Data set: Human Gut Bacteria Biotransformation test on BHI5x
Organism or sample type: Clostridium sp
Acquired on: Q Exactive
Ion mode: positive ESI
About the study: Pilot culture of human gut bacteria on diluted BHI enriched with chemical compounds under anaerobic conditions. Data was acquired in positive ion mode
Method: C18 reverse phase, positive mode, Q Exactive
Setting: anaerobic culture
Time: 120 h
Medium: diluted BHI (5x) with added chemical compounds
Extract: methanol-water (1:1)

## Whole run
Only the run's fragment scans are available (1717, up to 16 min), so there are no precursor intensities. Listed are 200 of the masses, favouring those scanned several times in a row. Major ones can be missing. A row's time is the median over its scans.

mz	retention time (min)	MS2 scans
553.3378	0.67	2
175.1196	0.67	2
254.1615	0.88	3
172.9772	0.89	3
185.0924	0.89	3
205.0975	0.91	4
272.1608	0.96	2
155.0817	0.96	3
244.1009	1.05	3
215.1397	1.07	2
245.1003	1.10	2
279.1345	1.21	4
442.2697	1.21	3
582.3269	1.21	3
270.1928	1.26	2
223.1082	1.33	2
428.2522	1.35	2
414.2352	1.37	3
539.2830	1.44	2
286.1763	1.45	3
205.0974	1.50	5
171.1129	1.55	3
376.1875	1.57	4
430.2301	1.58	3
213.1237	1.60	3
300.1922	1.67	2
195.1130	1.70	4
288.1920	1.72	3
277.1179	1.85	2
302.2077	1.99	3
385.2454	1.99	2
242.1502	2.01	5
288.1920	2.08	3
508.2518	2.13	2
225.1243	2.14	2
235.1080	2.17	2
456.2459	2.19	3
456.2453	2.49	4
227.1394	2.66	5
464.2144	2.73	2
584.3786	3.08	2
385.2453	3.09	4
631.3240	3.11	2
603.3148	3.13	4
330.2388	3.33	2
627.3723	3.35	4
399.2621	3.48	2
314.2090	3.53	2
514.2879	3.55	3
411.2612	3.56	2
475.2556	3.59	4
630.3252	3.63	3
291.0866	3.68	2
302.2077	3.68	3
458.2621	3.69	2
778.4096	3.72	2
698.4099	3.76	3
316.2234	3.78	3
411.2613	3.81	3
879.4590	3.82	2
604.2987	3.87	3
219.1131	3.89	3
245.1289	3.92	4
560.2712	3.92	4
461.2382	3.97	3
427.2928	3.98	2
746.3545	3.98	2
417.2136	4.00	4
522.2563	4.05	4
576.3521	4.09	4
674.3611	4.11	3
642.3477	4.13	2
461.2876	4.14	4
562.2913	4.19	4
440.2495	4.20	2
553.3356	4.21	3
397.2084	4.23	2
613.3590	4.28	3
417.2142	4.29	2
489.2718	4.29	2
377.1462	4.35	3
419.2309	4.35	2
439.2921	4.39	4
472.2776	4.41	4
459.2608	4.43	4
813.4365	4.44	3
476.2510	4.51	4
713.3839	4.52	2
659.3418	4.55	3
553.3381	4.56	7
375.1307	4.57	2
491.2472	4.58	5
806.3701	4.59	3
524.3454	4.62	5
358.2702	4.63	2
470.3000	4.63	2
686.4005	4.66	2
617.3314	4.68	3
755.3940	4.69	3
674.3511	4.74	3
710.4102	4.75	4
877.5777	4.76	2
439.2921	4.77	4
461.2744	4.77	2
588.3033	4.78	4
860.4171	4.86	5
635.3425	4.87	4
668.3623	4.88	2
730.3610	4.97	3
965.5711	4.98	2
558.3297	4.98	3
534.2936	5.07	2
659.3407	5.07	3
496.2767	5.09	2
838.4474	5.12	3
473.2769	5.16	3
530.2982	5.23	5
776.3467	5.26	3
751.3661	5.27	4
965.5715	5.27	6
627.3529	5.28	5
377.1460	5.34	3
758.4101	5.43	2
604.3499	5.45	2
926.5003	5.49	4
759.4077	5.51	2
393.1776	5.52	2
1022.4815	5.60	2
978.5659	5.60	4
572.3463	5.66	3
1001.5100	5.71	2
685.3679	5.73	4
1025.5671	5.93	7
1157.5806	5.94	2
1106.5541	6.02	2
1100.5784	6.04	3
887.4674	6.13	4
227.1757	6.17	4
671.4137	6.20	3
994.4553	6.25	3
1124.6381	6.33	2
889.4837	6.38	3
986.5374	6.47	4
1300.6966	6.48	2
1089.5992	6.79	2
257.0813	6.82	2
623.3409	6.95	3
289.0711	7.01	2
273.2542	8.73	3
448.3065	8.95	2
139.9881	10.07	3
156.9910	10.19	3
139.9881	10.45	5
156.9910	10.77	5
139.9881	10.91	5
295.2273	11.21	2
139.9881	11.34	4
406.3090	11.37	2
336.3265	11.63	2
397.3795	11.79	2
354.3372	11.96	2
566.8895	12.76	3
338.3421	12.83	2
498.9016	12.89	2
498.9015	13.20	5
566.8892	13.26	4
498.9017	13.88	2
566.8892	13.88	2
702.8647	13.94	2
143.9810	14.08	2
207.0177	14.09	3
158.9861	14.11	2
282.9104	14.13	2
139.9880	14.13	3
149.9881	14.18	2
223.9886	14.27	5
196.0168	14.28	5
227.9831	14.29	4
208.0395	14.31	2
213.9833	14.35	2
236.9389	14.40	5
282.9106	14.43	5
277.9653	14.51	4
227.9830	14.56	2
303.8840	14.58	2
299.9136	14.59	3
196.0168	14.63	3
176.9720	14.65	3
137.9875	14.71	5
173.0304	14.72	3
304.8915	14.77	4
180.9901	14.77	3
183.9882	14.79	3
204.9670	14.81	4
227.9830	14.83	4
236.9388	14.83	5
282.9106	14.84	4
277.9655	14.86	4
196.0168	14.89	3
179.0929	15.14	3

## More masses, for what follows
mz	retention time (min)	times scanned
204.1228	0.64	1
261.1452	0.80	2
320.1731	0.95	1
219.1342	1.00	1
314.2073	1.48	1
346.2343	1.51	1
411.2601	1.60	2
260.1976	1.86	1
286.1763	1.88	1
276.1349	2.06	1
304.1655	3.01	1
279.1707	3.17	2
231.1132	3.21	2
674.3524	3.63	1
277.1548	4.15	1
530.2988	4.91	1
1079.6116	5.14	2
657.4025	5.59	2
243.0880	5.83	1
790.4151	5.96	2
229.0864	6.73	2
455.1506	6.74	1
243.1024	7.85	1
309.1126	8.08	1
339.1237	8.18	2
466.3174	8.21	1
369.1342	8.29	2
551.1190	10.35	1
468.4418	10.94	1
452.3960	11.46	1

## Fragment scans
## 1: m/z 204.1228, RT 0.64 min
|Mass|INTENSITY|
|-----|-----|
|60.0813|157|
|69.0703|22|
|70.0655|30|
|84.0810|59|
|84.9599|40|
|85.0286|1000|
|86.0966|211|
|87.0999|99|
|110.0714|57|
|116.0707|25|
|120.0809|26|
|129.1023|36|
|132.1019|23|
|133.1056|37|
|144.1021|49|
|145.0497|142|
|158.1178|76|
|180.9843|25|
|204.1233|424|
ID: Acetylcarnitine, CC(=O)OC(CC(=O)O)C[N+](C)(C)C; C9H18NO4, [M]+. No standard was run.
Candidates for C9H18NO4 [M]+, with the chance of each:
- Acetylcarnitine, CC(=O)OC(CC(=O)O)C[N+](C)(C)C 97%
- not listed 3%
Annotated peaks:
- 204.1233 C9H18NO4+ (precursor)
- 158.1178 C8H16NO2+ loss of CH2O2
- 145.0497 C6H9O4+ (*CC(CC(=O)O)OC(C)=O)
- 144.1021 C7H14NO2+ loss of C2H4O2
- 86.0966 C5H12N+ loss of C4H6O4
- 85.0286 C4H5O2+ acylcarnitine marker
- 84.0810 C5H10N+ loss of C4H8O4
- 60.0813 C3H10N+ protonated trimethylamine

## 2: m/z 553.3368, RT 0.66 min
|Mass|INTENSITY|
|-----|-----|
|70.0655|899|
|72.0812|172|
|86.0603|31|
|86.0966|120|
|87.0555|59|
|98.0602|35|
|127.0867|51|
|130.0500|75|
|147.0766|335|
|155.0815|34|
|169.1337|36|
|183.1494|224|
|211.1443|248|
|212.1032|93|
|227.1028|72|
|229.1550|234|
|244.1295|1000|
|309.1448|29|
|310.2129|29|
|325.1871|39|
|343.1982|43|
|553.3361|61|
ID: [M+H]+ of C26H44N6O7; a weak lead is CC(C)CC(N)C(=O)N1CCCC1C(=O)NC(C(=O)N1CCCC1C(=O)NC(CCC(N)=O)C(=O)O)C(C)C or something close to it.
Candidates for C26H44N6O7 [M+H]+, with the chance of each:
- CC(C)CC(N)C(=O)N1CCCC1C(=O)NC(C(=O)N1CCCC1C(=O)NC(CCC(N)=O)C(=O)O)C(C)C 33%
- not listed 67%
Annotated peaks:
- 553.3361 C26H45N6O7+ (precursor)
- 343.1982 C15H27N4O5+
- 244.1295 C10H18N3O4+
- 229.1550 C11H21N2O3+
- 227.1028 C10H15N2O4+
- 212.1032 C9H14N3O3+
- 211.1443 C11H19N2O2+
- 183.1494 C10H19N2O+
- 147.0766 C5H11N2O3+
- 130.0500 C5H8NO3+
- 127.0867 C6H11N2O+
- 87.0555 C3H7N2O+
- 86.0966 C5H12N+
- 72.0812 C4H10N+
- 70.0655 C4H8N+

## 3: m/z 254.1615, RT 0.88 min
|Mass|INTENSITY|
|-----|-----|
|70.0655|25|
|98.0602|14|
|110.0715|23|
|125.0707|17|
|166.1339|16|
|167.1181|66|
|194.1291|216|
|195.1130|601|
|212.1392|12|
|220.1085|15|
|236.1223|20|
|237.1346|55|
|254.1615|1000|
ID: [M+H]+ of C11H19N5O2; a weak lead is Verpacamide A, NC(N)=NCCCC1NC(=O)C2CCCN2C1=O or something close to it. Class: Carboxylic acids and derivatives.
Annotated peaks:
- 254.1615 C11H20N5O2+ (precursor)
- 237.1346 C11H17N4O2+ loss of NH3
- 195.1130 C10H15N2O2+ loss of CH5N3
- 194.1291 C10H16N3O+ loss of CH4N2O
- 167.1181 C9H15N2O+ loss of C2H5N3O
- 70.0655 C4H8N+ loss of C7H12N4O2

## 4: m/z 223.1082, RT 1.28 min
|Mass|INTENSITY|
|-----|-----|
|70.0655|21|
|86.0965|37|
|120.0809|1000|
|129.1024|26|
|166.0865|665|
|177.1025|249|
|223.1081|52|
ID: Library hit: Glycyl-L-phenylalanine; C11H14N2O3; [M+H]+; NCC(=O)NC(Cc1ccccc1)C(=O)O. Class: Organic acids and derivatives > Carboxylic acids and derivatives.
Annotated peaks:
- 223.1081 C11H15N2O3+ (precursor)
- 177.1025 C10H13N2O+ loss of CH2O2
- 166.0865 C9H12NO2+ (*NC(Cc1ccccc1)C(=O)O)
- 120.0809 C8H10N+ phenylalanine immonium

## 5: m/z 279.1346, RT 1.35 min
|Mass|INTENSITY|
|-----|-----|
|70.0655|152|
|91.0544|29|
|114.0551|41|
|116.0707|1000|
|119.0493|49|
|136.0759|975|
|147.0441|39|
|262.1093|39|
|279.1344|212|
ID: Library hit: tyrosyl-proline; C14H18N2O4; [M+H]+; OC(=O)C1CCCN1C(=O)C(N)Cc1ccc(O)cc1.
Annotated peaks:
- 279.1344 C14H19N2O4+ (precursor)
- 147.0441 C9H7O2+ loss of C5H12N2O2
- 136.0759 C8H10NO+ tyrosine immonium
- 119.0493 C8H7O+ loss of C6H12N2O3
- 116.0707 C5H10NO2+ (*N1CCCC1C(=O)O)
- 114.0551 C5H8NO2+ (*N1CCCC1C(=O)O)
- 91.0544 C7H7+ benzyl/tropylium
- 70.0655 C4H8N+ pyrrolinium (proline/pyrrolidine immonium)

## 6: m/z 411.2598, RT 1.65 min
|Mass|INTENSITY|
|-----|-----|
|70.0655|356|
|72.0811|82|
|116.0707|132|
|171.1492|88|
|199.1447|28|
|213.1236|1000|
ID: Likely CC(C)C(N)C(=O)NC(C(=O)N1CCCC1C(=O)N1CCCC1C(=O)O)C(C)C or a close isomer (C20H34N4O5, [M+H]+). Class: Polypeptides.
Annotated peaks:
- 213.1236 C10H17N2O3+ loss of C10H18N2O2
- 171.1492 C9H19N2O+
- 116.0707 C5H10NO2+
- 72.0811 C4H10N+
- 70.0655 C4H8N+

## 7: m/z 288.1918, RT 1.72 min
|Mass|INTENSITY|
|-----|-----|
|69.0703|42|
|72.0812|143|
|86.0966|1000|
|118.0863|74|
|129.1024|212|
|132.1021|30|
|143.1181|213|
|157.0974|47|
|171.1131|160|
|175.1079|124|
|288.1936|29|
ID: [M+H]+ of C13H25N3O4; a weak lead is Ile-Gly-Val, CCC(C)C(N)C(=O)NCC(=O)NC(C(=O)O)C(C)C or something close to it.
Annotated peaks:
- 288.1936 C13H26N3O4+ (precursor)
- 175.1079 C7H15N2O3+ loss of C6H11NO
- 171.1131 C8H15N2O2+ loss of C5H11NO2
- 157.0974 C7H13N2O2+ loss of C6H13NO2
- 143.1181 C7H15N2O+ loss of C6H11NO3
- 129.1024 C6H13N2O+ loss of C7H13NO3
- 118.0863 C5H12NO2+ loss of C8H14N2O2
- 86.0966 C5H12N+
- 72.0812 C4H10N+
- 69.0703 C5H9+

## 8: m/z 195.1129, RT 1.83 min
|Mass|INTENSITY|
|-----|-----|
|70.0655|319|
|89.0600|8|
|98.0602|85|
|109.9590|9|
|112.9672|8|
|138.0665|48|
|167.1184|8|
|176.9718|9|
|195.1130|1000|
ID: [M+H]+ of C10H14N2O2; a weak lead is O=C1C2CCCN2C(=O)C2CCCN12 or something close to it.
Annotated peaks:
- 195.1130 C10H15N2O2+ (precursor)
- 98.0602 C5H8NO+ loss of C5H7NO
- 70.0655 C4H8N+ loss of C6H7NO2

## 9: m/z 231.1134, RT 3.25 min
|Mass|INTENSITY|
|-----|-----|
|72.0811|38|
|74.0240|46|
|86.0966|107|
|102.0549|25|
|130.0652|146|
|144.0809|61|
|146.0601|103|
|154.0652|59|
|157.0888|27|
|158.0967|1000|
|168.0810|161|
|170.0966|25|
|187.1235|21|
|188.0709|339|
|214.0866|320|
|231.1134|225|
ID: C13H14N2O2, seen as [M+H]+. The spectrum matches Tetrahydroharman-3-carboxylic acid, CC1NC(C(=O)O)Cc2c1[nH]c1ccccc21 (MSI level 2).
Annotated peaks:
- 231.1134 C13H15N2O2+ (precursor)
- 214.0866 C13H12NO2+ loss of NH3
- 188.0709 C11H10NO2+ loss of C2H5N
- 187.1235 C12H15N2+ loss of CO2
- 170.0966 C12H12N+ loss of CH3NO2
- 168.0810 C12H10N+ loss of CH5NO2
- 158.0967 C11H12N+ loss of C2H3NO2
- 154.0652 C11H8N+ loss of C2H7NO2
- 146.0601 C9H8NO+ loss of C4H7NO
- 144.0809 C10H10N+ loss of C3H5NO2
- 130.0652 C9H8N+ indolylmethyl (quinolinium)
- 102.0549 C4H8NO2+ loss of C9H7N
- 74.0240 C2H4NO2+ loss of C11H11N

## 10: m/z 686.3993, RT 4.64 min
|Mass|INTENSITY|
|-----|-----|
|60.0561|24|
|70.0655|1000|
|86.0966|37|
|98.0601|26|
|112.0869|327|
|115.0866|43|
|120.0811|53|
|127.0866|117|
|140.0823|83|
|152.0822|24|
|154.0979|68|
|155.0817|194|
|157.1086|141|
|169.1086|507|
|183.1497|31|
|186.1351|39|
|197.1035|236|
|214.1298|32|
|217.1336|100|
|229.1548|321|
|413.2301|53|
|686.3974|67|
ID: [M+H]+ of C33H51N9O7; a weak lead is CCC(C)C(NC(=O)C1CCCN1C(=O)C(Cc1ccccc1)NC(=O)C1CCCN1C(=O)CNC(=O)C(N)CCCNC(=N)N)C(=O)O or something close to it. Class: Polypeptides.
Annotated peaks:
- 686.3974 C33H52N9O7+ (precursor)
- 229.1548 C11H21N2O3+
- 217.1336 C13H17N2O+
- 197.1035 C8H13N4O2+
- 169.1086 C7H13N4O+
- 157.1086 C6H13N4O+
- 155.0817 C7H11N2O2+
- 154.0979 C7H12N3O+
- 140.0823 C6H10N3O+
- 127.0866 C6H11N2O+
- 120.0811 C8H10N+
- 115.0866 C5H11N2O+
- 112.0869 C5H10N3+
- 70.0655 C4H8N+

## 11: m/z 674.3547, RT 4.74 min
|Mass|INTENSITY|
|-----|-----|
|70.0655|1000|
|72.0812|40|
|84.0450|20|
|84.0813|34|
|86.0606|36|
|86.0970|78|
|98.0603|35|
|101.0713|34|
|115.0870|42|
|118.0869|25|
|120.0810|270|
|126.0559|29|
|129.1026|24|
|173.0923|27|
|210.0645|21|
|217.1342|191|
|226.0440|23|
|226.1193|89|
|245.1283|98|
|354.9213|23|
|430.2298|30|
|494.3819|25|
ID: [M+H]+ of C32H47N7O9; a weak lead is CC(C)C(NC(=O)C(CO)NC(=O)C(CCC(N)=O)NC(=O)C1CCCN1C(=O)C1CCCN1C(=O)C(N)Cc1ccccc1)C(=O)O or something close to it. Class: Polypeptides.
Annotated peaks:
- 245.1283 C14H17N2O2+
- 226.1193 C10H16N3O3+
- 217.1342 C13H17N2O+
- 120.0810 C8H10N+
- 115.0870 C5H11N2O+
- 86.0970 C5H12N+
- 70.0655 C4H8N+

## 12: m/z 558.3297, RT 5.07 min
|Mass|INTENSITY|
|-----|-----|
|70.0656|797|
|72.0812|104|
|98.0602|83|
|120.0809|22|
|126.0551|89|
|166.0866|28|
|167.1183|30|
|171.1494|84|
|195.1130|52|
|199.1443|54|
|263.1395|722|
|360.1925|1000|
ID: Likely CC(C)C(N)C(=O)NC(C(=O)N1CCCC1C(=O)N1CCCC1C(=O)NC(Cc1ccccc1)C(=O)O)C(C)C or a close isomer (C29H43N5O6, [M+H]+). Class: Polypeptides.
Annotated peaks:
- 360.1925 C19H26N3O4+ loss of C10H18N2O2
- 263.1395 C14H19N2O3+
- 199.1443 C10H19N2O2+
- 195.1130 C10H15N2O2+
- 171.1494 C9H19N2O+
- 126.0551 C6H8NO2+
- 98.0602 C5H8NO+
- 72.0812 C4H10N+
- 70.0656 C4H8N+

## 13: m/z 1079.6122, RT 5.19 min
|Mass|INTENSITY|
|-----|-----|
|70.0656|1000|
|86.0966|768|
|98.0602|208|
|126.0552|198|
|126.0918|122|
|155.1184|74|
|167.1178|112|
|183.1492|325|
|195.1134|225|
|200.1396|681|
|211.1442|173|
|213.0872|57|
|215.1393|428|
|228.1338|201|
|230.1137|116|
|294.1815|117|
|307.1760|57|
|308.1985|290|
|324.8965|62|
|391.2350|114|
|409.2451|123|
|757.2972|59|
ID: [M+H]+ of C49H82N12O15; a weak lead is CCC(C)C(NC(=O)C(N)CC(N)=O)C(=O)N1CCCC1C(=O)N1CCCC1C(=O)NC(CC(C)C)C(=O)NC(C(=O)NC(CCC(N)=O)C(=O)NC(C(=O)N1CCCC1C(=O)NC(C(=O)O)C(C)C)C(C)O)C(C)O or something close to it.
Candidates for C49H82N12O15 [M+H]+, with the chance of each:
- CCC(C)C(NC(=O)C(N)CC(N)=O)C(=O)N1CCCC1C(=O)N1CCCC1C(=O)NC(CC(C)C)C(=O)NC(C(=O)NC(CCC(N)=O)C(=O)NC(C(=O)N1CCCC1C(=O)NC(C(=O)O)C(C)C)C(C)O)C(C)O 25%
- not listed 75%
Annotated peaks:
- 294.1815 C15H24N3O3+
- 230.1137 C9H16N3O4+
- 228.1338 C10H18N3O3+
- 215.1393 C10H19N2O3+
- 213.0872 C9H13N2O4+
- 211.1442 C11H19N2O2+
- 200.1396 C9H18N3O2+
- 195.1134 C10H15N2O2+
- 183.1492 C10H19N2O+
- 167.1178 C9H15N2O+
- 155.1184 C8H15N2O+
- 126.0918 C7H12NO+
- 126.0552 C6H8NO2+
- 98.0602 C5H8NO+
- 86.0966 C5H12N+
- 70.0656 C4H8N+

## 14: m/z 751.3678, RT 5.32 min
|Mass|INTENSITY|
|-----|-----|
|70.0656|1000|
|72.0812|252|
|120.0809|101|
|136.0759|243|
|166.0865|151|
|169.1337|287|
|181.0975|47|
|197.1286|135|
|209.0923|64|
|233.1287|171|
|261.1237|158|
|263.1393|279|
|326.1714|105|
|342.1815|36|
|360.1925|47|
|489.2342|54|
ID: [M+H]+ of C38H50N6O10; a weak lead is CC(C)C(NC(=O)C1CCCN1C(=O)C(N)Cc1ccc(O)cc1)C(=O)NC(CCC(=O)O)C(=O)N1CCCC1C(=O)NC(Cc1ccccc1)C(=O)O or something close to it. Class: Carboxylic acids and derivatives.
Annotated peaks:
- 489.2342 C24H33N4O7+
- 360.1925 C19H26N3O4+
- 326.1714 C15H24N3O5+
- 263.1393 C14H19N2O3+
- 261.1237 C14H17N2O3+
- 233.1287 C13H17N2O2+
- 209.0923 C10H13N2O3+
- 197.1286 C10H17N2O2+
- 181.0975 C9H13N2O2+
- 169.1337 C9H17N2O+
- 166.0865 C9H12NO2+
- 136.0759 C8H10NO+
- 120.0809 C8H10N+
- 72.0812 C4H10N+
- 70.0656 C4H8N+

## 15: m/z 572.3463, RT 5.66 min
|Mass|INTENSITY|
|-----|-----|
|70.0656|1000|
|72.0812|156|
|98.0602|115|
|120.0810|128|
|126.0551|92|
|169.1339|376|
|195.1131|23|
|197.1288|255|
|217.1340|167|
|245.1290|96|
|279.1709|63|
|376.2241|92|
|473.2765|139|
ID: [M+H]+ of C30H45N5O6; a weak lead is CC(C)CC(NC(=O)C(Cc1ccccc1)NC(=O)C1CCCN1C(=O)C1CCCN1C(=O)C(N)C(C)C)C(=O)O or something close to it.
Annotated peaks:
- 473.2765 C25H37N4O5+ loss of C5H9NO
- 376.2241 C20H30N3O4+ loss of C10H16N2O2
- 279.1709 C15H23N2O3+
- 245.1290 C14H17N2O2+
- 217.1340 C13H17N2O+
- 197.1288 C10H17N2O2+
- 169.1339 C9H17N2O+
- 126.0551 C6H8NO2+
- 120.0810 C8H10N+
- 98.0602 C5H8NO+
- 72.0812 C4H10N+
- 70.0656 C4H8N+

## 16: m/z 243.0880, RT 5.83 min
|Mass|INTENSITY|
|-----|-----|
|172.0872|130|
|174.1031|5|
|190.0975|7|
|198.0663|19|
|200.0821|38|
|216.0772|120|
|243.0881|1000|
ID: lumichrome, C12H10N4O2, [M+H]+, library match (level 2). SMILES Cc1cc2nc3nc(O)nc(O)c3nc2cc1C.
Annotated peaks:
- 243.0881 C12H11N4O2+ (precursor)
- 216.0772 C11H10N3O2+ loss of HCN
- 200.0821 C11H10N3O+ loss of HNCO
- 198.0663 C11H8N3O+ loss of CH3NO
- 172.0872 C10H10N3+ loss of C2HNO2

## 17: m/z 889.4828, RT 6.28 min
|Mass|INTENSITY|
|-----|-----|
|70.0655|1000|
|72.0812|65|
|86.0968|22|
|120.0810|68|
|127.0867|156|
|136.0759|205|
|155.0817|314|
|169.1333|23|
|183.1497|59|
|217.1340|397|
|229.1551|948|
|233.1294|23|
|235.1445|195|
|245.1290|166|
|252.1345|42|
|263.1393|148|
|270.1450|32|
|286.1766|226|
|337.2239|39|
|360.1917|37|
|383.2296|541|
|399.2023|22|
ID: [M+H]+ of C46H64N8O10; a weak lead is CCC(C)C(NC(=O)C1CCCN1C(=O)CNC(=O)C1CCCN1C(=O)C(Cc1ccccc1)NC(=O)C1CCCN1C(=O)C(Cc1ccc(O)cc1)NC(=O)C(N)C(C)C)C(=O)O or something close to it. Class: Carboxylic acids and derivatives.
Candidates for C46H64N8O10 [M+H]+, with the chance of each:
- CCC(C)C(NC(=O)C1CCCN1C(=O)CNC(=O)C1CCCN1C(=O)C(Cc1ccccc1)NC(=O)C1CCCN1C(=O)C(Cc1ccc(O)cc1)NC(=O)C(N)C(C)C)C(=O)O 23%
- CCC(C)C(NC(=O)C1CCCN1C(=O)CNC(=O)C1CCCN1C(=O)C(Cc1ccccc1)NC(=O)C1CCCN1C(=O)C(NC(=O)C(N)Cc1ccc(O)cc1)C(C)C)C(=O)O (in silico) 3%
- not listed 74%
Annotated peaks:
- 286.1766 C13H24N3O4+
- 263.1393 C14H19N2O3+
- 252.1345 C12H18N3O3+
- 245.1290 C14H17N2O2+
- 235.1445 C13H19N2O2+
- 229.1551 C11H21N2O3+
- 217.1340 C13H17N2O+
- 183.1497 C10H19N2O+
- 155.0817 C7H11N2O2+
- 136.0759 C8H10NO+
- 127.0867 C6H11N2O+
- 120.0810 C8H10N+
- 72.0812 C4H10N+
- 70.0655 C4H8N+

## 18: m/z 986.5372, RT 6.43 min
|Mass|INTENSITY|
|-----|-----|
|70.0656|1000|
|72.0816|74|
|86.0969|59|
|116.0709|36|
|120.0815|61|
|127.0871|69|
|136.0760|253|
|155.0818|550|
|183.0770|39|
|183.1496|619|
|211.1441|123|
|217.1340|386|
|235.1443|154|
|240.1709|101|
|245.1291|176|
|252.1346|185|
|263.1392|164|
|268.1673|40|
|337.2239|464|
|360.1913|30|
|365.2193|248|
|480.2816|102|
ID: [M+H]+ of C51H71N9O11; a weak lead is CCC(C)C(NC(=O)C1CCCN1C(=O)CNC(=O)C1CCCN1C(=O)C(Cc1ccccc1)NC(=O)C1CCCN1C(=O)C(Cc1ccc(O)cc1)NC(=O)C(N)C(C)C)C(=O)N1CCCC1C(=O)O or something close to it.
Candidates for C51H71N9O11 [M+H]+, with the chance of each:
- CCC(C)C(NC(=O)C1CCCN1C(=O)CNC(=O)C1CCCN1C(=O)C(Cc1ccccc1)NC(=O)C1CCCN1C(=O)C(Cc1ccc(O)cc1)NC(=O)C(N)C(C)C)C(=O)N1CCCC1C(=O)O 35%
- not listed 65%
Annotated peaks:
- 263.1392 C14H19N2O3+
- 252.1346 C12H18N3O3+
- 245.1291 C14H17N2O2+
- 240.1709 C12H22N3O2+
- 235.1443 C13H19N2O2+
- 217.1340 C13H17N2O+
- 211.1441 C11H19N2O2+
- 183.1496 C10H19N2O+
- 155.0818 C7H11N2O2+
- 136.0760 C8H10NO+
- 127.0871 C6H11N2O+
- 120.0815 C8H10N+
- 86.0969 C5H12N+
- 72.0816 C4H10N+
- 70.0656 C4H8N+

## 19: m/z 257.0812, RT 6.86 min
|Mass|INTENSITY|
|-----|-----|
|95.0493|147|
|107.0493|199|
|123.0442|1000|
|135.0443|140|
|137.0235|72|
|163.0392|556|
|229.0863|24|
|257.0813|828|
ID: Neutral formula C15H12O4 ([M+H]+); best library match Dihydrodaidzein, SMILES O=C1c2ccc(O)cc2OCC1c1ccc(O)cc1.
Annotated peaks:
- 257.0813 C15H13O4+ (precursor)
- 229.0863 C14H13O3+ loss of CO
- 163.0392 C9H7O3+ (*C1COc2cc(O)ccc2C1=O)
- 137.0235 C7H5O3+ loss of C8H8O
- 135.0443 C8H7O2+ loss of C7H6O2
- 123.0442 C7H7O2+ loss of C8H6O2
- 107.0493 C7H7O+ loss of C8H6O3
- 95.0493 C6H7O+ (*c1ccc(O)cc1)

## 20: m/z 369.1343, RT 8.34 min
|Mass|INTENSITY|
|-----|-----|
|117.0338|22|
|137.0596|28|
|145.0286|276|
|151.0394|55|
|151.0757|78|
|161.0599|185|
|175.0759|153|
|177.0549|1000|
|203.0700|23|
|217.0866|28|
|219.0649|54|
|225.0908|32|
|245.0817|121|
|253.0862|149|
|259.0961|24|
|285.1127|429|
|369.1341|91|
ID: Level 2: curcumin | C21H20O6 | [M+H]+ | COc1cc(C=CC(=O)CC(=O)C=Cc2ccc(O)c(OC)c2)ccc1O Alternative with the same formula: COc1ccc(C=CC(=O)CC(=O)C=Cc2cccc(O)c2OC)cc1O.
Annotated peaks:
- 369.1341 C21H21O6+ (precursor)
- 285.1127 C17H17O4+ loss of C4H4O2
- 253.0862 C16H13O3+ loss of C5H8O3
- 245.0817 C14H13O4+ loss of C7H8O2
- 225.0908 C15H13O2+ loss of C6H8O4
- 219.0649 C12H11O4+ loss of C9H10O2
- 203.0700 C12H11O3+ loss of C9H10O3
- 177.0549 C10H9O3+ loss of C11H12O3
- 175.0759 C11H11O2+ loss of C10H10O4
- 161.0599 C10H9O2+
- 151.0757 C9H11O2+
- 151.0394 C8H7O3+
- 145.0286 C9H5O2+
- 137.0596 C8H9O2+

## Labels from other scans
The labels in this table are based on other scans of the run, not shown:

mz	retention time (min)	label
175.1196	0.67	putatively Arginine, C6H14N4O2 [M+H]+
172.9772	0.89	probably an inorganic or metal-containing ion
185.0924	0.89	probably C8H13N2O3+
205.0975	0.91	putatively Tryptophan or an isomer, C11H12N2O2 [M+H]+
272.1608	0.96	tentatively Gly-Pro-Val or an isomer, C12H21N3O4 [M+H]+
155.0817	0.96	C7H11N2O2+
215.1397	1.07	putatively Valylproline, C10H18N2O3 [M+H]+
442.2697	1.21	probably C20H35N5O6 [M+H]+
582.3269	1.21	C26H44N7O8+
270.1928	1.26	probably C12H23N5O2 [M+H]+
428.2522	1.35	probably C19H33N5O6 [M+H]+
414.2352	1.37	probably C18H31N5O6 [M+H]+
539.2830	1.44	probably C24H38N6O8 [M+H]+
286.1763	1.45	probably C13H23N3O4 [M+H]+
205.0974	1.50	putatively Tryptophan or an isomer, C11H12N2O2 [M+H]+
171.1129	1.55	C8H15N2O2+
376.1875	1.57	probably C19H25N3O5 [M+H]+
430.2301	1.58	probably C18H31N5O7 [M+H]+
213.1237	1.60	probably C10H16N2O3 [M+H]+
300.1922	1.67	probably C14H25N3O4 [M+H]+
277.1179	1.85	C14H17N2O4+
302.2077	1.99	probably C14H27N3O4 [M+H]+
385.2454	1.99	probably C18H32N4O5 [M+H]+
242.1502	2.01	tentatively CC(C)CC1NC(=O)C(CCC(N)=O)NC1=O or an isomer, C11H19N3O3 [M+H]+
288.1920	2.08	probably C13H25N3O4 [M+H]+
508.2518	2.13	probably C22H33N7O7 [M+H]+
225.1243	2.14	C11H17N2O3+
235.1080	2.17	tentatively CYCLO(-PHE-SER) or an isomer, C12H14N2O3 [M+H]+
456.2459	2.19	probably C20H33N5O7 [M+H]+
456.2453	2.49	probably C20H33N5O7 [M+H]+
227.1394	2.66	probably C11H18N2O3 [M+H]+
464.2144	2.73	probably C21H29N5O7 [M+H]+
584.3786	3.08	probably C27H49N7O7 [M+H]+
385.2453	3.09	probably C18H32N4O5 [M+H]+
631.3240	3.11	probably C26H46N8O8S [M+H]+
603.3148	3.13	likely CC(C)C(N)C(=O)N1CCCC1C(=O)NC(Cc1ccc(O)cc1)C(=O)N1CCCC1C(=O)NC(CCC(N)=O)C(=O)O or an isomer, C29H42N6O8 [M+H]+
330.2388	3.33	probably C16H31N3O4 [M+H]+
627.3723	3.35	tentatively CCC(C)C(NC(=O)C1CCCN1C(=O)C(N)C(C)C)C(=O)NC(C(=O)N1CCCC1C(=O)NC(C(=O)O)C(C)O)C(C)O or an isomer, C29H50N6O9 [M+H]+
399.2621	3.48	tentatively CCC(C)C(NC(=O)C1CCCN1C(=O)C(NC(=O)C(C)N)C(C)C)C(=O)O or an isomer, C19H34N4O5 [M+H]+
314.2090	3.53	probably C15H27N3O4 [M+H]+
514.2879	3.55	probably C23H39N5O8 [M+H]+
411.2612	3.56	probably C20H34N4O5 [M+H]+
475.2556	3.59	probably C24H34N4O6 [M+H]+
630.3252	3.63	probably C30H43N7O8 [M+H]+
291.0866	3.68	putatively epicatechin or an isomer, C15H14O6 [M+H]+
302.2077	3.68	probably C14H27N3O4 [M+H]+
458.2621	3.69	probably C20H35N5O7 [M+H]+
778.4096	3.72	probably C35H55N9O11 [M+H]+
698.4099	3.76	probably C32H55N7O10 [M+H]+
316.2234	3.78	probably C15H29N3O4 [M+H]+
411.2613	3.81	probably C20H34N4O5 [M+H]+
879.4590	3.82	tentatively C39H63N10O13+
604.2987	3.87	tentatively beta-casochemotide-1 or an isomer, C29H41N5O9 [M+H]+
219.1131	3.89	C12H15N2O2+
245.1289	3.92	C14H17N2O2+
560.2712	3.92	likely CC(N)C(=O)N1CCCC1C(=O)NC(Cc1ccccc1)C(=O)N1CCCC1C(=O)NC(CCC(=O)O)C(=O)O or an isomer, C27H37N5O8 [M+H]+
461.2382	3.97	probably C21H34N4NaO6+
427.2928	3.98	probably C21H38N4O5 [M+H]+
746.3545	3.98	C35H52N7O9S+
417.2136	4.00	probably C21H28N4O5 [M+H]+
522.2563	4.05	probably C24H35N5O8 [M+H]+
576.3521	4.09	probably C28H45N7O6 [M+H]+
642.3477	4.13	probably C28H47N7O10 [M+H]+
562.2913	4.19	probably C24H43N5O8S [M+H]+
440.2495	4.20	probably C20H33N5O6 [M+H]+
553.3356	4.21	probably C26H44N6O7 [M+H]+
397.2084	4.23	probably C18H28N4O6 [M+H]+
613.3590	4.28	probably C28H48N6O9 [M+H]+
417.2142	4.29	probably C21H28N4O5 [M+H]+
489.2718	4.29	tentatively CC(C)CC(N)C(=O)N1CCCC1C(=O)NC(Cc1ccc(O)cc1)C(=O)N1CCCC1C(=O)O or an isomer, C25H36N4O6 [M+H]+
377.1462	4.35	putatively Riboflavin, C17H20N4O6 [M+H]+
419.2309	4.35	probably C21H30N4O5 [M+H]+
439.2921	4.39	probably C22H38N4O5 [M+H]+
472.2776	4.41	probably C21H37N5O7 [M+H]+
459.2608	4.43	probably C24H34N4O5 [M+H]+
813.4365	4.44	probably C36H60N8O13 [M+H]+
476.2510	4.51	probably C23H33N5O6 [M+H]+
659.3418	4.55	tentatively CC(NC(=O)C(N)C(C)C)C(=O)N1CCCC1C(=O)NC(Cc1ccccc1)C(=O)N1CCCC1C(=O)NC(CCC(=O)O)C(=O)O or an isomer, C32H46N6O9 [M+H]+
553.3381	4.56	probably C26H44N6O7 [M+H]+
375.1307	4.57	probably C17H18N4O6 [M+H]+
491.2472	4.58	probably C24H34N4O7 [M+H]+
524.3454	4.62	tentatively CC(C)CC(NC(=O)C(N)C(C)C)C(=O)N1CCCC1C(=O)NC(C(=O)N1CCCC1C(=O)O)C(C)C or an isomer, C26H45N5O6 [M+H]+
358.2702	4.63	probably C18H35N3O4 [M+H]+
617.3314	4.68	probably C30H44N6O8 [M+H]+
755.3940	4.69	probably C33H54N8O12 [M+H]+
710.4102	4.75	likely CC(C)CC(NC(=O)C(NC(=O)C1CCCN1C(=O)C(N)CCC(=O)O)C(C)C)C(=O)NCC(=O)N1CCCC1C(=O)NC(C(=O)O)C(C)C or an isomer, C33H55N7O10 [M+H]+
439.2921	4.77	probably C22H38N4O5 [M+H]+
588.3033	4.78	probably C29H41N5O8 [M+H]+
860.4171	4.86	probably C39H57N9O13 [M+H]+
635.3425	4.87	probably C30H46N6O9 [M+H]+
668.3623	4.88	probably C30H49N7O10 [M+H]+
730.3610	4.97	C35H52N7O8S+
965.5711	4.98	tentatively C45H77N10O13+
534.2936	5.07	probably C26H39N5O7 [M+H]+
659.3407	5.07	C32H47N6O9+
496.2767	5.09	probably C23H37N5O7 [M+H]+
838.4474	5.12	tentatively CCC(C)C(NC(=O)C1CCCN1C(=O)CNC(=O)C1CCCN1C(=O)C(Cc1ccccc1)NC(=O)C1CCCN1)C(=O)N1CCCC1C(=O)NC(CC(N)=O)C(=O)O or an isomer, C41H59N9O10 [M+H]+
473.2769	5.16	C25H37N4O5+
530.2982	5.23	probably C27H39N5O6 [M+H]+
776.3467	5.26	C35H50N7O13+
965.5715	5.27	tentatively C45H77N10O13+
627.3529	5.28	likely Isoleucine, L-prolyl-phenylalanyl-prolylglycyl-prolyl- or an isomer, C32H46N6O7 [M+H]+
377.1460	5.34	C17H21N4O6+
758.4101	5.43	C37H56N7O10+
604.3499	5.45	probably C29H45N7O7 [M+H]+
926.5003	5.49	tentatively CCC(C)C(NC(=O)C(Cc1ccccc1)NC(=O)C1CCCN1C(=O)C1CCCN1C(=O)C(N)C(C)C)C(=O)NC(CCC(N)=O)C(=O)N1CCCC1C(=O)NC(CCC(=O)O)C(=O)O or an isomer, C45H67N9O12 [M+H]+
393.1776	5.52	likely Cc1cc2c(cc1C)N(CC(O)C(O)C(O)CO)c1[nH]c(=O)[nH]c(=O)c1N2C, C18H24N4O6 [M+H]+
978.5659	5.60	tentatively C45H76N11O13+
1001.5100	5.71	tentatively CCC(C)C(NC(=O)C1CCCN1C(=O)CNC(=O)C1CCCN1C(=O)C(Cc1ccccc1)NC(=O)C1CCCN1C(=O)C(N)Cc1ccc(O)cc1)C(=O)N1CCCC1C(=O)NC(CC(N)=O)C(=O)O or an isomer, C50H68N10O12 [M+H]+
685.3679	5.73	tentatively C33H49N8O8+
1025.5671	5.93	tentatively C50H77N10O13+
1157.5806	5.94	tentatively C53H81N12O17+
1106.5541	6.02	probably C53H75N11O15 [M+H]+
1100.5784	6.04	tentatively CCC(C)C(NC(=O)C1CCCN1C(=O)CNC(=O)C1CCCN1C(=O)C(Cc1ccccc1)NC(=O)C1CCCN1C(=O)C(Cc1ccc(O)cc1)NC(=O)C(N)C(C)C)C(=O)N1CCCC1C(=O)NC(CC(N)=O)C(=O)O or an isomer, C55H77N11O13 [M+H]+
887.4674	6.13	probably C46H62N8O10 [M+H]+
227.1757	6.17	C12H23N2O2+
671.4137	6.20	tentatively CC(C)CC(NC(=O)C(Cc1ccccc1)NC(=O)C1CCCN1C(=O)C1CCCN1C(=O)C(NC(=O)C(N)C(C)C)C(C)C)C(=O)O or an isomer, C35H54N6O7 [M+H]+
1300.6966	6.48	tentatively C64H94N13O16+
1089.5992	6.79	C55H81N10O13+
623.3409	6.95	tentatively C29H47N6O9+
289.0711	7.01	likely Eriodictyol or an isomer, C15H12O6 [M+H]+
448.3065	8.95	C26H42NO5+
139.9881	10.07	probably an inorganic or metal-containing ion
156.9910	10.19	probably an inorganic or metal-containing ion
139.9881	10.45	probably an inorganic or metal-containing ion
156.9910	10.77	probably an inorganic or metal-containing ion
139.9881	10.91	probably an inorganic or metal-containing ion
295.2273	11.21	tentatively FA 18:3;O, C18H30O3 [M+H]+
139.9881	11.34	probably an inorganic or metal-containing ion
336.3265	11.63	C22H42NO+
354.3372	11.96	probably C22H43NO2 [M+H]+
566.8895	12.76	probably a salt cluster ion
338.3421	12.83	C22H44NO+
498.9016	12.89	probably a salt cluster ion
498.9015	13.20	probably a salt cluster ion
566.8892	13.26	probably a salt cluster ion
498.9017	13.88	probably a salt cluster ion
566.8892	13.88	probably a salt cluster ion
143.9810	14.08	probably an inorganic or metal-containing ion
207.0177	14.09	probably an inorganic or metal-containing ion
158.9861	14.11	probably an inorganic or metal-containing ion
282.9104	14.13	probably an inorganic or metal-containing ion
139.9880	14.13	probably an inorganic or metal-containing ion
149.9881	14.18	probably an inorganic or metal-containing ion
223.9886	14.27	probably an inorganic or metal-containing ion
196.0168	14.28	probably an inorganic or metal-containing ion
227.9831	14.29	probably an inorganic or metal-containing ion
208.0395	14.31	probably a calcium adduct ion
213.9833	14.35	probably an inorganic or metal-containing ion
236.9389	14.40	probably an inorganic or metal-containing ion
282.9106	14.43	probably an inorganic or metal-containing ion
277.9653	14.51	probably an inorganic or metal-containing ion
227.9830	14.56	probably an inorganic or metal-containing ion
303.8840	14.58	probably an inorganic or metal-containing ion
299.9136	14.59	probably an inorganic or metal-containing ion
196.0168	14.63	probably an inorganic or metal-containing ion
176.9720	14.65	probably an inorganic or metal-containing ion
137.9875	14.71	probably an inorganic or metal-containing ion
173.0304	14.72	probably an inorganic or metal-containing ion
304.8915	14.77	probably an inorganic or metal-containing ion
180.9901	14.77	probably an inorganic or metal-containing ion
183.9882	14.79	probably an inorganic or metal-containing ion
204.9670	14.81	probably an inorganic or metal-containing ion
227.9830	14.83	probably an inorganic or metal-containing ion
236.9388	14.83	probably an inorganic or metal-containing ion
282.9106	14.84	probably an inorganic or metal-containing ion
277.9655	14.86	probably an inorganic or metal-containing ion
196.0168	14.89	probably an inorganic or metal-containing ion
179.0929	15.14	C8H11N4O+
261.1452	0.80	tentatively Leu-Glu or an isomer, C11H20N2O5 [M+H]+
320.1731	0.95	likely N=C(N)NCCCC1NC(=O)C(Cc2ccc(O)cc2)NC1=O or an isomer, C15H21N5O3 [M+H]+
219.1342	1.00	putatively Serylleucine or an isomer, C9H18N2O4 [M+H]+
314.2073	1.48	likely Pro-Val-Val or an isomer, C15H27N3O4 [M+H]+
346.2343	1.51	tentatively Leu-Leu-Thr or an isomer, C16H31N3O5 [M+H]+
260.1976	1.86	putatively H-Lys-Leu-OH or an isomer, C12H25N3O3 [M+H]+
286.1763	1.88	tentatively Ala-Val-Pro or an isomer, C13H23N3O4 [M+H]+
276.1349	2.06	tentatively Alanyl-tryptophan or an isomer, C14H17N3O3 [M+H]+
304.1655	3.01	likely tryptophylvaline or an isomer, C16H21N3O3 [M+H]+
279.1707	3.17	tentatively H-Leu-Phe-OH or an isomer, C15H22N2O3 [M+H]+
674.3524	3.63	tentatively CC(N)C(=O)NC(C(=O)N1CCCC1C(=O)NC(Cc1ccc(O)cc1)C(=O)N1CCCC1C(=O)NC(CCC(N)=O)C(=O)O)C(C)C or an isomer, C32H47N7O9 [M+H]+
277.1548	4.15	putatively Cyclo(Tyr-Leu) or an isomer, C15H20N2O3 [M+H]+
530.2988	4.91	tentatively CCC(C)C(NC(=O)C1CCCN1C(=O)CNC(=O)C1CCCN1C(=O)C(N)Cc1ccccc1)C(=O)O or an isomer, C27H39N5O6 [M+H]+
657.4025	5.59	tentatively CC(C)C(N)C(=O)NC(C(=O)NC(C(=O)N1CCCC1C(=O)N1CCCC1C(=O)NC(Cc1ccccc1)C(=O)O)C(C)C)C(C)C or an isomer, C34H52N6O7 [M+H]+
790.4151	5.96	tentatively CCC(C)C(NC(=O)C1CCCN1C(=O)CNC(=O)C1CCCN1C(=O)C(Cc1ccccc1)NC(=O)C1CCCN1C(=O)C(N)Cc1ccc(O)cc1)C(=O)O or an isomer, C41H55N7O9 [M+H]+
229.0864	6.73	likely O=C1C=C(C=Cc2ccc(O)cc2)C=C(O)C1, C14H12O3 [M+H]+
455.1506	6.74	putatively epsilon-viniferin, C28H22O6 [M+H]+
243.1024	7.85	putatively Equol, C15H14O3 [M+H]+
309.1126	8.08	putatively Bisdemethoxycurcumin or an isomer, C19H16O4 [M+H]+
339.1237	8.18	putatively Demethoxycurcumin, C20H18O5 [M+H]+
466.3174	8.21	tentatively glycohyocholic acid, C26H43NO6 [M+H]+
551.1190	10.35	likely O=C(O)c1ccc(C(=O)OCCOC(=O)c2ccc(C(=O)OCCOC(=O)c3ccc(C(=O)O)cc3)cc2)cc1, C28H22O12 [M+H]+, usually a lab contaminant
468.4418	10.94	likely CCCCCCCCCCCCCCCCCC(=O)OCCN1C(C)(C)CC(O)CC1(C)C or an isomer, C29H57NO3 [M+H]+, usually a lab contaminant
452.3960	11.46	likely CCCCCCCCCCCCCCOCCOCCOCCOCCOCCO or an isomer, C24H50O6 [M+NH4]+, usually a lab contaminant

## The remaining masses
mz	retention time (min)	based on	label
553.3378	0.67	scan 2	tentatively CC(C)CC(N)C(=O)N1CCCC1C(=O)NC(C(=O)N1CCCC1C(=O)NC(CCC(N)=O)C(=O)O)C(C)C or an isomer, C26H44N6O7 [M+H]+
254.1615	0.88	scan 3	tentatively Verpacamide A or an isomer, C11H19N5O2 [M+H]+
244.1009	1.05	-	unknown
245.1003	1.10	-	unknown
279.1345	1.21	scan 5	putatively tyrosyl-proline, C14H18N2O4 [M+H]+
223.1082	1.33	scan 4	putatively Glycyl-L-phenylalanine, C11H14N2O3 [M+H]+
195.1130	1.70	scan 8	tentatively O=C1C2CCCN2C(=O)C2CCCN12 or an isomer, C10H14N2O2 [M+H]+
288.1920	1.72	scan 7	tentatively Ile-Gly-Val or an isomer, C13H25N3O4 [M+H]+
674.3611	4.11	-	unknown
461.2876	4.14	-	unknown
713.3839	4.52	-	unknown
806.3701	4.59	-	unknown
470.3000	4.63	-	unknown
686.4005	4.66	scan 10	tentatively CCC(C)C(NC(=O)C1CCCN1C(=O)C(Cc1ccccc1)NC(=O)C1CCCN1C(=O)CNC(=O)C(N)CCCNC(=N)N)C(=O)O or an isomer, C33H51N9O7 [M+H]+
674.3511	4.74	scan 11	tentatively CC(C)C(NC(=O)C(CO)NC(=O)C(CCC(N)=O)NC(=O)C1CCCN1C(=O)C1CCCN1C(=O)C(N)Cc1ccccc1)C(=O)O or an isomer, C32H47N7O9 [M+H]+
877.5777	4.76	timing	probably [2M+H]+ of the molecule that gives 439.2921 (C22H38N4O5)
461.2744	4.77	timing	probably [M+Na]+ of the molecule that gives 439.2921 (C22H38N4O5)
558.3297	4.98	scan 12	likely CC(C)C(N)C(=O)NC(C(=O)N1CCCC1C(=O)N1CCCC1C(=O)NC(Cc1ccccc1)C(=O)O)C(C)C or an isomer, C29H43N5O6 [M+H]+
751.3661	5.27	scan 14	tentatively CC(C)C(NC(=O)C1CCCN1C(=O)C(N)Cc1ccc(O)cc1)C(=O)NC(CCC(=O)O)C(=O)N1CCCC1C(=O)NC(Cc1ccccc1)C(=O)O or an isomer, C38H50N6O10 [M+H]+
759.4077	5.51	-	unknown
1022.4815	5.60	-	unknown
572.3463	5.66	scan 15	tentatively CC(C)CC(NC(=O)C(Cc1ccccc1)NC(=O)C1CCCN1C(=O)C1CCCN1C(=O)C(N)C(C)C)C(=O)O or an isomer, C30H45N5O6 [M+H]+
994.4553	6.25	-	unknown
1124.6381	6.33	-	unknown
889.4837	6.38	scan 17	tentatively CCC(C)C(NC(=O)C1CCCN1C(=O)CNC(=O)C1CCCN1C(=O)C(Cc1ccccc1)NC(=O)C1CCCN1C(=O)C(Cc1ccc(O)cc1)NC(=O)C(N)C(C)C)C(=O)O or an isomer, C46H64N8O10 [M+H]+
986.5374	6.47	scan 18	tentatively CCC(C)C(NC(=O)C1CCCN1C(=O)CNC(=O)C1CCCN1C(=O)C(Cc1ccccc1)NC(=O)C1CCCN1C(=O)C(Cc1ccc(O)cc1)NC(=O)C(N)C(C)C)C(=O)N1CCCC1C(=O)O or an isomer, C51H71N9O11 [M+H]+
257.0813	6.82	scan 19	putatively Dihydrodaidzein, C15H12O4 [M+H]+
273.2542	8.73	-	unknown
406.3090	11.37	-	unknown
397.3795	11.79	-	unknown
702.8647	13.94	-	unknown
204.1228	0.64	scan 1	Acetylcarnitine, C9H18NO4 [M]+
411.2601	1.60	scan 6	likely CC(C)C(N)C(=O)NC(C(=O)N1CCCC1C(=O)N1CCCC1C(=O)O)C(C)C or an isomer, C20H34N4O5 [M+H]+
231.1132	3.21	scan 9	putatively Tetrahydroharman-3-carboxylic acid, C13H14N2O2 [M+H]+
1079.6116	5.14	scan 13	tentatively CCC(C)C(NC(=O)C(N)CC(N)=O)C(=O)N1CCCC1C(=O)N1CCCC1C(=O)NC(CC(C)C)C(=O)NC(C(=O)NC(CCC(N)=O)C(=O)NC(C(=O)N1CCCC1C(=O)NC(C(=O)O)C(C)C)C(C)O)C(C)O or an isomer, C49H82N12O15 [M+H]+
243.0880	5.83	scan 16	putatively lumichrome, C12H10N4O2 [M+H]+
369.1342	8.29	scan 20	putatively curcumin or an isomer, C21H20O6 [M+H]+

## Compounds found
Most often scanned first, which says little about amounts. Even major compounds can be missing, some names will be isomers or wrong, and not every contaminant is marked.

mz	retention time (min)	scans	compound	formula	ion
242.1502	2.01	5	tentatively CC(C)CC1NC(=O)C(CCC(N)=O)NC1=O or an isomer	C11H19N3O3	[M+H]+
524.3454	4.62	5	tentatively CC(C)CC(NC(=O)C(N)C(C)C)C(=O)N1CCCC1C(=O)NC(C(=O)N1CCCC1C(=O)O)C(C)C or an isomer	C26H45N5O6	[M+H]+
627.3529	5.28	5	likely Isoleucine, L-prolyl-phenylalanyl-prolylglycyl-prolyl- or an isomer	C32H46N6O7	[M+H]+
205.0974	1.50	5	putatively Tryptophan or an isomer	C11H12N2O2	[M+H]+
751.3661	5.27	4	tentatively CC(C)C(NC(=O)C1CCCN1C(=O)C(N)Cc1ccc(O)cc1)C(=O)NC(CCC(=O)O)C(=O)N1CCCC1C(=O)NC(Cc1ccccc1)C(=O)O or an isomer	C38H50N6O10	[M+H]+
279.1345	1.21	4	putatively tyrosyl-proline	C14H18N2O4	[M+H]+
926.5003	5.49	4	tentatively CCC(C)C(NC(=O)C(Cc1ccccc1)NC(=O)C1CCCN1C(=O)C1CCCN1C(=O)C(N)C(C)C)C(=O)NC(CCC(N)=O)C(=O)N1CCCC1C(=O)NC(CCC(=O)O)C(=O)O or an isomer	C45H67N9O12	[M+H]+
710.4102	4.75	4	likely CC(C)CC(NC(=O)C(NC(=O)C1CCCN1C(=O)C(N)CCC(=O)O)C(C)C)C(=O)NCC(=O)N1CCCC1C(=O)NC(C(=O)O)C(C)C or an isomer	C33H55N7O10	[M+H]+
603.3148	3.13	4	likely CC(C)C(N)C(=O)N1CCCC1C(=O)NC(Cc1ccc(O)cc1)C(=O)N1CCCC1C(=O)NC(CCC(N)=O)C(=O)O or an isomer	C29H42N6O8	[M+H]+
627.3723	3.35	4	tentatively CCC(C)C(NC(=O)C1CCCN1C(=O)C(N)C(C)C)C(=O)NC(C(=O)N1CCCC1C(=O)NC(C(=O)O)C(C)O)C(C)O or an isomer	C29H50N6O9	[M+H]+
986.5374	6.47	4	tentatively CCC(C)C(NC(=O)C1CCCN1C(=O)CNC(=O)C1CCCN1C(=O)C(Cc1ccccc1)NC(=O)C1CCCN1C(=O)C(Cc1ccc(O)cc1)NC(=O)C(N)C(C)C)C(=O)N1CCCC1C(=O)O or an isomer	C51H71N9O11	[M+H]+
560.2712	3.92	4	likely CC(N)C(=O)N1CCCC1C(=O)NC(Cc1ccccc1)C(=O)N1CCCC1C(=O)NC(CCC(=O)O)C(=O)O or an isomer	C27H37N5O8	[M+H]+
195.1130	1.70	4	tentatively O=C1C2CCCN2C(=O)C2CCCN12 or an isomer	C10H14N2O2	[M+H]+
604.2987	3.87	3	tentatively beta-casochemotide-1 or an isomer	C29H41N5O9	[M+H]+
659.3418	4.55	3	tentatively CC(NC(=O)C(N)C(C)C)C(=O)N1CCCC1C(=O)NC(Cc1ccccc1)C(=O)N1CCCC1C(=O)NC(CCC(=O)O)C(=O)O or an isomer	C32H46N6O9	[M+H]+
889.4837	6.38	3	tentatively CCC(C)C(NC(=O)C1CCCN1C(=O)CNC(=O)C1CCCN1C(=O)C(Cc1ccccc1)NC(=O)C1CCCN1C(=O)C(Cc1ccc(O)cc1)NC(=O)C(N)C(C)C)C(=O)O or an isomer	C46H64N8O10	[M+H]+
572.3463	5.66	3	tentatively CC(C)CC(NC(=O)C(Cc1ccccc1)NC(=O)C1CCCN1C(=O)C1CCCN1C(=O)C(N)C(C)C)C(=O)O or an isomer	C30H45N5O6	[M+H]+
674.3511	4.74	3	tentatively CC(C)C(NC(=O)C(CO)NC(=O)C(CCC(N)=O)NC(=O)C1CCCN1C(=O)C1CCCN1C(=O)C(N)Cc1ccccc1)C(=O)O or an isomer	C32H47N7O9	[M+H]+
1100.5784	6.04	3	tentatively CCC(C)C(NC(=O)C1CCCN1C(=O)CNC(=O)C1CCCN1C(=O)C(Cc1ccccc1)NC(=O)C1CCCN1C(=O)C(Cc1ccc(O)cc1)NC(=O)C(N)C(C)C)C(=O)N1CCCC1C(=O)NC(CC(N)=O)C(=O)O or an isomer	C55H77N11O13	[M+H]+
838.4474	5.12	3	tentatively CCC(C)C(NC(=O)C1CCCN1C(=O)CNC(=O)C1CCCN1C(=O)C(Cc1ccccc1)NC(=O)C1CCCN1)C(=O)N1CCCC1C(=O)NC(CC(N)=O)C(=O)O or an isomer	C41H59N9O10	[M+H]+
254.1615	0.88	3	tentatively Verpacamide A or an isomer	C11H19N5O2	[M+H]+
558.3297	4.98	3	likely CC(C)C(N)C(=O)NC(C(=O)N1CCCC1C(=O)N1CCCC1C(=O)NC(Cc1ccccc1)C(=O)O)C(C)C or an isomer	C29H43N5O6	[M+H]+
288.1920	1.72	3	tentatively Ile-Gly-Val or an isomer	C13H25N3O4	[M+H]+
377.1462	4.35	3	putatively Riboflavin	C17H20N4O6	[M+H]+
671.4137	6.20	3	tentatively CC(C)CC(NC(=O)C(Cc1ccccc1)NC(=O)C1CCCN1C(=O)C1CCCN1C(=O)C(NC(=O)C(N)C(C)C)C(C)C)C(=O)O or an isomer	C35H54N6O7	[M+H]+
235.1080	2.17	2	tentatively CYCLO(-PHE-SER) or an isomer	C12H14N2O3	[M+H]+
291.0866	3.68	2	putatively epicatechin or an isomer	C15H14O6	[M+H]+
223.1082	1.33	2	putatively Glycyl-L-phenylalanine	C11H14N2O3	[M+H]+
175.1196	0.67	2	putatively Arginine	C6H14N4O2	[M+H]+
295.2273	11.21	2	tentatively FA 18:3;O	C18H30O3	[M+H]+
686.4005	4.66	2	tentatively CCC(C)C(NC(=O)C1CCCN1C(=O)C(Cc1ccccc1)NC(=O)C1CCCN1C(=O)CNC(=O)C(N)CCCNC(=N)N)C(=O)O or an isomer	C33H51N9O7	[M+H]+
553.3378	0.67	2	tentatively CC(C)CC(N)C(=O)N1CCCC1C(=O)NC(C(=O)N1CCCC1C(=O)NC(CCC(N)=O)C(=O)O)C(C)C or an isomer	C26H44N6O7	[M+H]+
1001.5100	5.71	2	tentatively CCC(C)C(NC(=O)C1CCCN1C(=O)CNC(=O)C1CCCN1C(=O)C(Cc1ccccc1)NC(=O)C1CCCN1C(=O)C(N)Cc1ccc(O)cc1)C(=O)N1CCCC1C(=O)NC(CC(N)=O)C(=O)O or an isomer	C50H68N10O12	[M+H]+
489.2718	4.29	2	tentatively CC(C)CC(N)C(=O)N1CCCC1C(=O)NC(Cc1ccc(O)cc1)C(=O)N1CCCC1C(=O)O or an isomer	C25H36N4O6	[M+H]+
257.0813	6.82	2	putatively Dihydrodaidzein	C15H12O4	[M+H]+
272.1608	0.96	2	tentatively Gly-Pro-Val or an isomer	C12H21N3O4	[M+H]+
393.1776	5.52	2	likely Cc1cc2c(cc1C)N(CC(O)C(O)C(O)CO)c1[nH]c(=O)[nH]c(=O)c1N2C	C18H24N4O6	[M+H]+
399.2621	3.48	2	tentatively CCC(C)C(NC(=O)C1CCCN1C(=O)C(NC(=O)C(C)N)C(C)C)C(=O)O or an isomer	C19H34N4O5	[M+H]+
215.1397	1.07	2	putatively Valylproline	C10H18N2O3	[M+H]+
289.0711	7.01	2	likely Eriodictyol or an isomer	C15H12O6	[M+H]+
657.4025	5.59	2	tentatively CC(C)C(N)C(=O)NC(C(=O)NC(C(=O)N1CCCC1C(=O)N1CCCC1C(=O)NC(Cc1ccccc1)C(=O)O)C(C)C)C(C)C or an isomer	C34H52N6O7	[M+H]+
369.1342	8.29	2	putatively curcumin or an isomer	C21H20O6	[M+H]+
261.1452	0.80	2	tentatively Leu-Glu or an isomer	C11H20N2O5	[M+H]+
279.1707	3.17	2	tentatively H-Leu-Phe-OH or an isomer	C15H22N2O3	[M+H]+
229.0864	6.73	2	likely O=C1C=C(C=Cc2ccc(O)cc2)C=C(O)C1	C14H12O3	[M+H]+
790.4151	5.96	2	tentatively CCC(C)C(NC(=O)C1CCCN1C(=O)CNC(=O)C1CCCN1C(=O)C(Cc1ccccc1)NC(=O)C1CCCN1C(=O)C(N)Cc1ccc(O)cc1)C(=O)O or an isomer	C41H55N7O9	[M+H]+
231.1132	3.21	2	putatively Tetrahydroharman-3-carboxylic acid	C13H14N2O2	[M+H]+
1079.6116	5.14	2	tentatively CCC(C)C(NC(=O)C(N)CC(N)=O)C(=O)N1CCCC1C(=O)N1CCCC1C(=O)NC(CC(C)C)C(=O)NC(C(=O)NC(CCC(N)=O)C(=O)NC(C(=O)N1CCCC1C(=O)NC(C(=O)O)C(C)C)C(C)O)C(C)O or an isomer	C49H82N12O15	[M+H]+
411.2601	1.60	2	likely CC(C)C(N)C(=O)NC(C(=O)N1CCCC1C(=O)N1CCCC1C(=O)O)C(C)C or an isomer	C20H34N4O5	[M+H]+
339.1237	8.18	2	putatively Demethoxycurcumin	C20H18O5	[M+H]+
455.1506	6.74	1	putatively epsilon-viniferin	C28H22O6	[M+H]+
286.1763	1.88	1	tentatively Ala-Val-Pro or an isomer	C13H23N3O4	[M+H]+
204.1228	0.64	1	Acetylcarnitine	C9H18NO4	[M]+
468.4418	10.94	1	likely CCCCCCCCCCCCCCCCCC(=O)OCCN1C(C)(C)CC(O)CC1(C)C or an isomer, usually a lab contaminant	C29H57NO3	[M+H]+
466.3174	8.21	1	tentatively glycohyocholic acid	C26H43NO6	[M+H]+
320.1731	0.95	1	likely N=C(N)NCCCC1NC(=O)C(Cc2ccc(O)cc2)NC1=O or an isomer	C15H21N5O3	[M+H]+
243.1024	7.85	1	putatively Equol	C15H14O3	[M+H]+
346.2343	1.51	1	tentatively Leu-Leu-Thr or an isomer	C16H31N3O5	[M+H]+
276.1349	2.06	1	tentatively Alanyl-tryptophan or an isomer	C14H17N3O3	[M+H]+
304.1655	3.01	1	likely tryptophylvaline or an isomer	C16H21N3O3	[M+H]+
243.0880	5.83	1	putatively lumichrome	C12H10N4O2	[M+H]+
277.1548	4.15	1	putatively Cyclo(Tyr-Leu) or an isomer	C15H20N2O3	[M+H]+
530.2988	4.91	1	tentatively CCC(C)C(NC(=O)C1CCCN1C(=O)CNC(=O)C1CCCN1C(=O)C(N)Cc1ccccc1)C(=O)O or an isomer	C27H39N5O6	[M+H]+
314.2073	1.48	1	likely Pro-Val-Val or an isomer	C15H27N3O4	[M+H]+
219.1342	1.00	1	putatively Serylleucine or an isomer	C9H18N2O4	[M+H]+
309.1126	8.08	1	putatively Bisdemethoxycurcumin or an isomer	C19H16O4	[M+H]+
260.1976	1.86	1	putatively H-Lys-Leu-OH or an isomer	C12H25N3O3	[M+H]+
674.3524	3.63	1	tentatively CC(N)C(=O)NC(C(=O)N1CCCC1C(=O)NC(Cc1ccc(O)cc1)C(=O)N1CCCC1C(=O)NC(CCC(N)=O)C(=O)O)C(C)C or an isomer	C32H47N7O9	[M+H]+
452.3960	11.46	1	likely CCCCCCCCCCCCCCOCCOCCOCCOCCOCCO or an isomer, usually a lab contaminant	C24H50O6	[M+NH4]+
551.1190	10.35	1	likely O=C(O)c1ccc(C(=O)OCCOC(=O)c2ccc(C(=O)OCCOC(=O)c3ccc(C(=O)O)cc3)cc2)cc1, usually a lab contaminant	C28H22O12	[M+H]+